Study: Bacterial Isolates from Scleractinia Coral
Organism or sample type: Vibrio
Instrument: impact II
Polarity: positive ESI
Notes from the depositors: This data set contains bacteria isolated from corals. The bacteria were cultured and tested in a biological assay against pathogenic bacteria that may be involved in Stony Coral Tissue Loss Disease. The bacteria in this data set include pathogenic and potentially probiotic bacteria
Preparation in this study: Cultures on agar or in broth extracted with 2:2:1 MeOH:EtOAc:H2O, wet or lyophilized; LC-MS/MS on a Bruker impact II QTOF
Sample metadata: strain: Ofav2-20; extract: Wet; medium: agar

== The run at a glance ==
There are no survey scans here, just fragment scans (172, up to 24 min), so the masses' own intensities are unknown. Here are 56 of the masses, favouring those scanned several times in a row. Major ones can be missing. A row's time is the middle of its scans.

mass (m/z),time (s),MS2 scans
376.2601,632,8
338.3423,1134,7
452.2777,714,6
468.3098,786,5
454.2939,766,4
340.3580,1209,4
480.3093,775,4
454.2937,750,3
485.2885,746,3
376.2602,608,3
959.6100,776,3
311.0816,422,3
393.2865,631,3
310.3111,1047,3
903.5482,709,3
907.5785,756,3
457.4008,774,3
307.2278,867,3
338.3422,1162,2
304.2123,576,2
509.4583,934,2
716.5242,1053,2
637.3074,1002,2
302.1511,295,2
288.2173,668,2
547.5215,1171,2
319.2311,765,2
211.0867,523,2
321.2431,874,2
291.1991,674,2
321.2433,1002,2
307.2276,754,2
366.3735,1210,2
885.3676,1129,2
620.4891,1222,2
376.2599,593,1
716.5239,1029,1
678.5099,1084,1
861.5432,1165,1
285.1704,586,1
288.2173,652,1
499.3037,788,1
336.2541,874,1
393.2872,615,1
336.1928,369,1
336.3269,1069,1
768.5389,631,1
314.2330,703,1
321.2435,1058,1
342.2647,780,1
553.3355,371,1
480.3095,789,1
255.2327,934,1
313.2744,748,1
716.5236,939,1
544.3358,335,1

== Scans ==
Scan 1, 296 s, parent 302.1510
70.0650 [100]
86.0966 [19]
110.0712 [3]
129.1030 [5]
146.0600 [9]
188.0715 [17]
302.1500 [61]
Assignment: [M+H]+ of C16H19N3O3; probably prolyltryptophan, O=C(O)C(Cc1c[nH]c2ccccc12)NC(=O)C1CCCN1 or a near isomer. Likely class: Carboxylic acids and derivatives.
Assigned peaks:
  m/z 302.1500 C16H20N3O3+ precursor
  m/z 188.0715 C11H10NO2+
  m/z 146.0600 C9H8NO+
  m/z 129.1030 C6H13N2O+
  m/z 86.0966 C5H12N+
  m/z 70.0650 C4H8N+

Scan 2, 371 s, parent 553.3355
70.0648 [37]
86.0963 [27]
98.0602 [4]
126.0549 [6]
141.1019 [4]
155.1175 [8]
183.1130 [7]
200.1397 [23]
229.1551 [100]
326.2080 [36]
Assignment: Tentatively CCC(C)C(NC(=O)C(N)CC(N)=O)C(=O)N1CCCC1C(=O)N1CCCC1C(=O)NC(CC(C)C)C(=O)O or a related isomer (C26H44N6O7, [M+H]+). Likely class: Polypeptides. This scan alone may not settle the call.
Assigned peaks:
  m/z 326.2080 C16H28N3O4+
  m/z 229.1551 C11H21N2O3+
  m/z 200.1397 C9H18N3O2+
  m/z 183.1130 C9H15N2O2+
  m/z 155.1175 C8H15N2O+
  m/z 141.1019 C7H13N2O+
  m/z 126.0549 C6H8NO2+
  m/z 86.0963 C5H12N+
  m/z 70.0648 C4H8N+

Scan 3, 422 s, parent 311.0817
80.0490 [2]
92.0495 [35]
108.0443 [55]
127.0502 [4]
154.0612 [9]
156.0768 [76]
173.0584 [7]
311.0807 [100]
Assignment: Level 2: Sulfadimethoxine | C12H14N4O4S | [M+H]+ | COc1cc(NS(=O)(=O)c2ccc(N)cc2)nc(OC)n1. Compound class: Benzenoids / Benzene and substituted derivatives.
Assigned peaks:
  m/z 311.0807 C12H15N4O4S+ precursor
  m/z 156.0768 C6H10N3O2+ (*Nc1cc(OC)nc(OC)n1)
  m/z 154.0612 C6H8N3O2+ (*Nc1cc(OC)nc(OC)n1)
  m/z 127.0502 C5H7N2O2+
  m/z 108.0443 C6H6NO+
  m/z 92.0495 C6H6N+ (*c1ccc(N)cc1)

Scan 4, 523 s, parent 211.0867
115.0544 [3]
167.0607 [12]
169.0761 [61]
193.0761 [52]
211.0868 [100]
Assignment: [M+H]+ of C13H10N2O, probably 1-acetyl beta carboline, CC(=O)c1nccc2c1[nH]c1ccccc12.
Possible structures for C13H10N2O [M+H]+ (probability):
  1-acetyl beta carboline, CC(=O)c1nccc2c1[nH]c1ccccc12, p=0.74
  1-(3H-benzo[e]benzimidazol-2-yl)ethanone, CC(=O)c1nc2c(ccc3ccccc32)[nH]1, p=0.05
  none of these, p=0.21
Assigned peaks:
  m/z 211.0868 C13H11N2O+ precursor
  m/z 193.0761 C13H9N2+
  m/z 169.0761 C11H9N2+
  m/z 167.0607 C11H7N2+
  m/z 115.0544 C9H7+

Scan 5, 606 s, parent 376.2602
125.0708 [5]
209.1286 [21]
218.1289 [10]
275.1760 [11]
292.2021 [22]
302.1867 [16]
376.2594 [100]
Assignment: [M+H]+ of C21H33N3O3; best candidate, uncertain: CC(C)(C)C(=O)Nc1cc(NC(=O)C(C)(C)C)cc(NC(=O)C(C)(C)C)c1. Likely class: Benzene and substituted derivatives.
Possible structures for C21H33N3O3 [M+H]+ (probability):
  CC(C)(C)C(=O)Nc1cc(NC(=O)C(C)(C)C)cc(NC(=O)C(C)(C)C)c1, p=0.68
  none of these, p=0.32
Assigned peaks:
  m/z 376.2594 C21H34N3O3+ precursor
  m/z 302.1867 C17H24N3O2+
  m/z 292.2021 C16H26N3O2+
  m/z 275.1760 C16H23N2O2+
  m/z 218.1289 C12H16N3O+
  m/z 209.1286 C11H17N2O2+
  m/z 125.0708 C6H9N2O+

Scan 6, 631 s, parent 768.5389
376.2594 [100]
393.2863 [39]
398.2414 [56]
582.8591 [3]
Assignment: [2M+NH4]+ of C21H33N3O3; best candidate, uncertain: CC(C)(C)C(=O)Nc1cc(NC(=O)C(C)(C)C)cc(NC(=O)C(C)(C)C)c1. Likely class: Benzene and substituted derivatives. Another ion of the same compound would help confirm this.
Assigned peaks:
  m/z 393.2863 C21H37N4O3+
  m/z 376.2594 C21H34N3O3+

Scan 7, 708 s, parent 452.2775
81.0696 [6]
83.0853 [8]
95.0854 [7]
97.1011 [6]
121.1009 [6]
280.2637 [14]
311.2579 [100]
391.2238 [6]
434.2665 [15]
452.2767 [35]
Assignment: [M+H]+ of LPE 16:1, C21H42NO7P (rule-based lipid annotation).
Assigned peaks:
  m/z 452.2767 C21H43NO7P+ precursor
  m/z 434.2665 C21H41NO6P+
  m/z 391.2238 C19H36O6P+
  m/z 311.2579 C19H35O3+
  m/z 280.2637 C18H34NO+
  m/z 121.1009 C9H13+
  m/z 97.1011 C7H13+
  m/z 95.0854 C7H11+
  m/z 83.0853 C6H11+
  m/z 81.0696 C6H9+

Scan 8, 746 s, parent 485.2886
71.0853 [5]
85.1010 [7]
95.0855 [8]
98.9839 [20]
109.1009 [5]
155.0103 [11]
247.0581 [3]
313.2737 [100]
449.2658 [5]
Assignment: Tentatively the lipid LPG 16:0 (C22H45O9P, [M+H]+).
Assigned peaks:
  m/z 449.2658 C22H42O7P+
  m/z 313.2737 C19H37O3+
  m/z 155.0103 C3H8O5P+
  m/z 109.1009 C8H13+
  m/z 98.9839 H4O4P+
  m/z 95.0855 C7H11+
  m/z 85.1010 C6H13+
  m/z 71.0853 C5H11+

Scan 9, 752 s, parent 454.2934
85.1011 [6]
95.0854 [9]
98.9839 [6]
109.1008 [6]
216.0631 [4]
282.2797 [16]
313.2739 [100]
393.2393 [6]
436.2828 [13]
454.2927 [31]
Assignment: [M+H]+ of LPE 16:0, C21H44NO7P (rule-based lipid annotation).
Assigned peaks:
  m/z 454.2927 C21H45NO7P+ precursor
  m/z 436.2828 C21H43NO6P+
  m/z 393.2393 C19H38O6P+
  m/z 313.2739 C19H37O3+
  m/z 282.2797 C18H36NO+
  m/z 216.0631 C5H15NO6P+
  m/z 109.1008 C8H13+
  m/z 98.9839 H4O4P+
  m/z 95.0854 C7H11+
  m/z 85.1011 C6H13+

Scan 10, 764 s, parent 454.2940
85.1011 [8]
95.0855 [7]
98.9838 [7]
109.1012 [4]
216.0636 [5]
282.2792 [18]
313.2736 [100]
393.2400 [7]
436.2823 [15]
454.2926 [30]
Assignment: Fragments are those of a lysophosphatidylethanolamine. Mass fits LPE 16:0, C21H44NO7P, as [M+H]+.
Assigned peaks:
  m/z 454.2926 C21H45NO7P+ precursor
  m/z 436.2823 C21H43NO6P+
  m/z 393.2400 C19H38O6P+
  m/z 313.2736 C19H37O3+
  m/z 282.2792 C18H36NO+
  m/z 216.0636 C5H15NO6P+
  m/z 98.9838 H4O4P+
  m/z 95.0855 C7H11+
  m/z 85.1011 C6H13+

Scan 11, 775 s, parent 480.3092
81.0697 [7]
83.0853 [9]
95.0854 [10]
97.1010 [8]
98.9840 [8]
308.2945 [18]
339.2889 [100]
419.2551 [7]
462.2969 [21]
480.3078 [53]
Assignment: lysophosphatidylethanolamine; LPE 18:1; C23H46NO7P; [M+H]+.
Assigned peaks:
  m/z 480.3078 C23H47NO7P+ precursor
  m/z 462.2969 C23H45NO6P+
  m/z 419.2551 C21H40O6P+
  m/z 339.2889 C21H39O3+
  m/z 308.2945 C20H38NO+
  m/z 98.9840 H4O4P+
  m/z 97.1010 C7H13+
  m/z 95.0854 C7H11+
  m/z 83.0853 C6H11+
  m/z 81.0697 C6H9+

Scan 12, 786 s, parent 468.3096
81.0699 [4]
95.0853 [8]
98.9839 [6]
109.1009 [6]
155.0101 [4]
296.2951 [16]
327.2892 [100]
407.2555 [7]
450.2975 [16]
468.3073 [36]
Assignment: Level 3: LPE 17:0 | C22H46NO7P | [M+H]+.
Assigned peaks:
  m/z 468.3073 C22H47NO7P+ precursor
  m/z 450.2975 C22H45NO6P+
  m/z 407.2555 C20H40O6P+
  m/z 327.2892 C20H39O3+
  m/z 296.2951 C19H38NO+
  m/z 155.0101 C3H8O5P+
  m/z 109.1009 C8H13+
  m/z 98.9839 H4O4P+
  m/z 95.0853 C7H11+
  m/z 81.0699 C6H9+

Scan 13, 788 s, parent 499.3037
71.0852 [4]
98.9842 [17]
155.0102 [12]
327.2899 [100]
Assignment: Tentatively the lipid LPG 17:0 (C23H47O9P, [M+H]+).
Assigned peaks:
  m/z 327.2899 C20H39O3+
  m/z 155.0102 C3H8O5P+
  m/z 98.9842 H4O4P+
  m/z 71.0852 C5H11+

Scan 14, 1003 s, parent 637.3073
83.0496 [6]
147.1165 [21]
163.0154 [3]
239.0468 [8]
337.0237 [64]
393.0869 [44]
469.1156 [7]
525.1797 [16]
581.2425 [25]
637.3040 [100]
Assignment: [M+H]+ of C33H50O8P2; best candidate, uncertain: CC(C)(C)c1ccc(OP2(=O)OCC3(CO2)COP(=O)(Oc2ccc(C(C)(C)C)cc2C(C)(C)C)OC3)c(C(C)(C)C)c1.
Possible structures for C33H50O8P2 [M+H]+ (probability):
  CC(C)(C)c1ccc(OP2(=O)OCC3(CO2)COP(=O)(Oc2ccc(C(C)(C)C)cc2C(C)(C)C)OC3)c(C(C)(C)C)c1, p=0.64
  none of these, p=0.36
Assigned peaks:
  m/z 637.3040 C33H51O8P2+ precursor
  m/z 581.2425 C29H43O8P2+
  m/z 525.1797 C25H35O8P2+
  m/z 469.1156 C21H27O8P2+
  m/z 393.0869 C15H23O8P2+
  m/z 239.0468 C11H12O4P+
  m/z 163.0154 C5H8O4P+
  m/z 147.1165 C11H15+
  m/z 83.0496 C5H7O+

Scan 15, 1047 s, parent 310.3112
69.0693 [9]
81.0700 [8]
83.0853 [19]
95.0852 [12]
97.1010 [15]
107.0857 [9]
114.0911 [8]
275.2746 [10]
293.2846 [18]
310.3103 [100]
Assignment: Likely formula C20H39NO ([M+H]+, ion C20H40NO+).
Assigned peaks:
  m/z 310.3103 C20H40NO+ precursor
  m/z 293.2846 C20H37O+
  m/z 275.2746 C20H35+
  m/z 114.0911 C6H12NO+
  m/z 107.0857 C8H11+
  m/z 97.1010 C7H13+
  m/z 95.0852 C7H11+
  m/z 83.0853 C6H11+
  m/z 81.0700 C6H9+
  m/z 69.0693 C5H9+

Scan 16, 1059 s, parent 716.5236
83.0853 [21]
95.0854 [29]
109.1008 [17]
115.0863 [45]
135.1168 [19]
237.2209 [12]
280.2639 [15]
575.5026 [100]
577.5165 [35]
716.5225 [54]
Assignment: PE 34:2, C39H74NO8P, [M+H]+; phosphatidylethanolamine by its class-specific fragments.
Assigned peaks:
  m/z 716.5225 C39H75NO8P+ precursor
  m/z 577.5165 C37H69O4+
  m/z 575.5026 C37H67O4+
  m/z 280.2639 C18H34NO+
  m/z 237.2209 C16H29O+
  m/z 135.1168 C10H15+
  m/z 109.1008 C8H13+
  m/z 95.0854 C7H11+
  m/z 83.0853 C6H11+

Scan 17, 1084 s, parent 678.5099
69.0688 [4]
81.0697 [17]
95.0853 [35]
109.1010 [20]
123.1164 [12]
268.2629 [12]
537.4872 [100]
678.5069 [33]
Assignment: Lipid: PE 31:0 (C36H72NO8P, [M+H]+).
Assigned peaks:
  m/z 678.5069 C36H73NO8P+ precursor
  m/z 537.4872 C34H65O4+
  m/z 268.2629 C17H34NO+
  m/z 123.1164 C9H15+
  m/z 109.1010 C8H13+
  m/z 95.0853 C7H11+
  m/z 81.0697 C6H9+
  m/z 69.0688 C5H9+

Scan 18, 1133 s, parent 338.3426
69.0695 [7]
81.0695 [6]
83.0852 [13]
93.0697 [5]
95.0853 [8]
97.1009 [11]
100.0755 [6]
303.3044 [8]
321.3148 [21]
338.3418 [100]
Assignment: [M+H]+ of FA 22:1 amide, C22H43NO; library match, given at the level the spectrum supports. (fatty acid amide).
Assigned peaks:
  m/z 338.3418 C22H44NO+ precursor
  m/z 321.3148 C22H41O+
  m/z 303.3044 C22H39+
  m/z 100.0755 C5H10NO+
  m/z 97.1009 C7H13+
  m/z 95.0853 C7H11+
  m/z 93.0697 C7H9+
  m/z 83.0852 C6H11+
  m/z 81.0695 C6H9+
  m/z 69.0695 C5H9+

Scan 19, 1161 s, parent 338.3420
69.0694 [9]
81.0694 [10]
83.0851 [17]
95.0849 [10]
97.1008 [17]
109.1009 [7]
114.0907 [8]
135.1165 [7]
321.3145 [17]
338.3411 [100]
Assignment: Tentative: FA 22:1 amide (C22H43NO, [M+H]+). Belongs to fatty acid amide.
Assigned peaks:
  m/z 338.3411 C22H44NO+ precursor
  m/z 321.3145 C22H41O+
  m/z 135.1165 C10H15+
  m/z 114.0907 C6H12NO+
  m/z 109.1009 C8H13+
  m/z 97.1008 C7H13+
  m/z 95.0849 C7H11+
  m/z 83.0851 C6H11+
  m/z 81.0694 C6H9+
  m/z 69.0694 C5H9+

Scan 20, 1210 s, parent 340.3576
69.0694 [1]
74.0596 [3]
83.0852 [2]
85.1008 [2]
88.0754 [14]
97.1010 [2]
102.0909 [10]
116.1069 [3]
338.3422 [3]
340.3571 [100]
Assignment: Tentatively Docosanamide, CCCCCCCCCCCCCCCCCCCCCC(N)=O or a related isomer (C22H45NO, [M+H]+). Likely class: Fatty Acyls.
Assigned peaks:
  m/z 340.3571 C22H46NO+ precursor
  m/z 116.1069 C6H14NO+
  m/z 102.0909 C5H12NO+
  m/z 97.1010 C7H13+
  m/z 88.0754 C4H10NO+
  m/z 85.1008 C6H13+
  m/z 83.0852 C6H11+
  m/z 74.0596 C3H8NO+
  m/z 69.0694 C5H9+

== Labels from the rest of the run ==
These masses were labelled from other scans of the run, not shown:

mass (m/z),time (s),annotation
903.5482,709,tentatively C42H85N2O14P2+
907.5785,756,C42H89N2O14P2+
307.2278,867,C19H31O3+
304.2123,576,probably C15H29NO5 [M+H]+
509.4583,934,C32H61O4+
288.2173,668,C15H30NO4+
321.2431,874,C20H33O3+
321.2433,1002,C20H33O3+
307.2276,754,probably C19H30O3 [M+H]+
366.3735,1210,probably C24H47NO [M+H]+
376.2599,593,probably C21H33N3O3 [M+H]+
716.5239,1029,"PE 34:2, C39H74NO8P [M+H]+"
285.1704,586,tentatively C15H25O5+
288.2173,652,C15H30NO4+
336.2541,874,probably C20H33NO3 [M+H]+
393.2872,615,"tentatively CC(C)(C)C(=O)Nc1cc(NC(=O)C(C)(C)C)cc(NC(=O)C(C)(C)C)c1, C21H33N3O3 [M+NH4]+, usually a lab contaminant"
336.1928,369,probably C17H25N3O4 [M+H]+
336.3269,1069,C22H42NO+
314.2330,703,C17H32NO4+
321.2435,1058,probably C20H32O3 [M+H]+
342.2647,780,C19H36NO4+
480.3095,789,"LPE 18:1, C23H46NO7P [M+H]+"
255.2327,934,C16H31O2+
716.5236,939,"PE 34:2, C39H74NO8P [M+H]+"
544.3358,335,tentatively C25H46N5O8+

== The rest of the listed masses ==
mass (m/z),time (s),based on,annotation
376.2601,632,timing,"probably [M+H]+ of the molecule that gives 768.5389 (C21H33N3O3), usually a lab contaminant"
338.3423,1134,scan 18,"putatively FA 22:1 amide, C22H43NO [M+H]+, usually a lab contaminant"
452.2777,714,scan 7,"LPE 16:1, C21H42NO7P [M+H]+"
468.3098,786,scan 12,"LPE 17:0, C22H46NO7P [M+H]+"
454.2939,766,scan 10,"LPE 16:0, C21H44NO7P [M+H]+"
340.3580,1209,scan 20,"tentatively Docosanamide or an isomer, C22H45NO [M+H]+, usually a lab contaminant"
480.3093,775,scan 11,"LPE 18:1, C23H46NO7P [M+H]+"
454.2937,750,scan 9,"LPE 16:0, C21H44NO7P [M+H]+"
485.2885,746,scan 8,"tentatively LPG 16:0, C22H45O9P [M+H]+"
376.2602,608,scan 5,"tentatively CC(C)(C)C(=O)Nc1cc(NC(=O)C(C)(C)C)cc(NC(=O)C(C)(C)C)c1, C21H33N3O3 [M+H]+, usually a lab contaminant"
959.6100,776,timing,probably [2M+H]+ of the molecule that gives 480.3093 (LPE 18:1)
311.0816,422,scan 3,"putatively Sulfadimethoxine, C12H14N4O4S [M+H]+, often an added standard"
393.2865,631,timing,"probably [M+NH4]+ of the molecule that gives 768.5389 (C21H33N3O3), usually a lab contaminant"
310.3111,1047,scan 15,probably C20H39NO [M+H]+
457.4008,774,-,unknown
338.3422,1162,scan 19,"tentatively FA 22:1 amide or an isomer, C22H43NO [M+H]+, usually a lab contaminant"
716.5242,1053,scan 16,"PE 34:2, C39H74NO8P [M+H]+"
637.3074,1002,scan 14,"tentatively CC(C)(C)c1ccc(OP2(=O)OCC3(CO2)COP(=O)(Oc2ccc(C(C)(C)C)cc2C(C)(C)C)OC3)c(C(C)(C)C)c1, C33H50O8P2 [M+H]+, usually a lab contaminant"
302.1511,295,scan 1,"likely prolyltryptophan or an isomer, C16H19N3O3 [M+H]+"
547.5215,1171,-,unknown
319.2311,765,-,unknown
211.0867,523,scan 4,"likely 1-acetyl beta carboline, C13H10N2O [M+H]+"
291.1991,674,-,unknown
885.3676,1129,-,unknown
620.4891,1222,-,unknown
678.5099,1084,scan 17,"PE 31:0, C36H72NO8P [M+H]+"
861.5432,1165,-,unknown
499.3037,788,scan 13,"tentatively LPG 17:0, C23H47O9P [M+H]+"
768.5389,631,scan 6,"tentatively CC(C)(C)C(=O)Nc1cc(NC(=O)C(C)(C)C)cc(NC(=O)C(C)(C)C)c1, C21H33N3O3 [2M+NH4]+, usually a lab contaminant"
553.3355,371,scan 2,"tentatively CCC(C)C(NC(=O)C(N)CC(N)=O)C(=O)N1CCCC1C(=O)N1CCCC1C(=O)NC(CC(C)C)C(=O)O or an isomer, C26H44N6O7 [M+H]+"
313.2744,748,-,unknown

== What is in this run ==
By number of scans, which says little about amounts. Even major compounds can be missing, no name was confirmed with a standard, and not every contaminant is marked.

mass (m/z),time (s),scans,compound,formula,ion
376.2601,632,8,"tentatively CC(C)(C)C(=O)Nc1cc(NC(=O)C(C)(C)C)cc(NC(=O)C(C)(C)C)c1, usually a lab contaminant",C21H33N3O3,probably [M+H]+
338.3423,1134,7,"putatively FA 22:1 amide, usually a lab contaminant",C22H43NO,[M+H]+
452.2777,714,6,LPE 16:1,C21H42NO7P,[M+H]+
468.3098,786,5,LPE 17:0,C22H46NO7P,[M+H]+
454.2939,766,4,LPE 16:0,C21H44NO7P,[M+H]+
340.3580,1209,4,"tentatively Docosanamide or an isomer, usually a lab contaminant",C22H45NO,[M+H]+
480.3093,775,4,LPE 18:1,C23H46NO7P,[M+H]+
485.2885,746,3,tentatively LPG 16:0,C22H45O9P,[M+H]+
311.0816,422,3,"putatively Sulfadimethoxine, often an added standard",C12H14N4O4S,[M+H]+
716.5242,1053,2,PE 34:2,C39H74NO8P,[M+H]+
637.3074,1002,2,"tentatively CC(C)(C)c1ccc(OP2(=O)OCC3(CO2)COP(=O)(Oc2ccc(C(C)(C)C)cc2C(C)(C)C)OC3)c(C(C)(C)C)c1, usually a lab contaminant",C33H50O8P2,[M+H]+
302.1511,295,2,likely prolyltryptophan or an isomer,C16H19N3O3,[M+H]+
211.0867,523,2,likely 1-acetyl beta carboline,C13H10N2O,[M+H]+
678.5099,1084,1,PE 31:0,C36H72NO8P,[M+H]+
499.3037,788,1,tentatively LPG 17:0,C23H47O9P,[M+H]+
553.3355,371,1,tentatively CCC(C)C(NC(=O)C(N)CC(N)=O)C(=O)N1CCCC1C(=O)N1CCCC1C(=O)NC(CC(C)C)C(=O)O or an isomer,C26H44N6O7,[M+H]+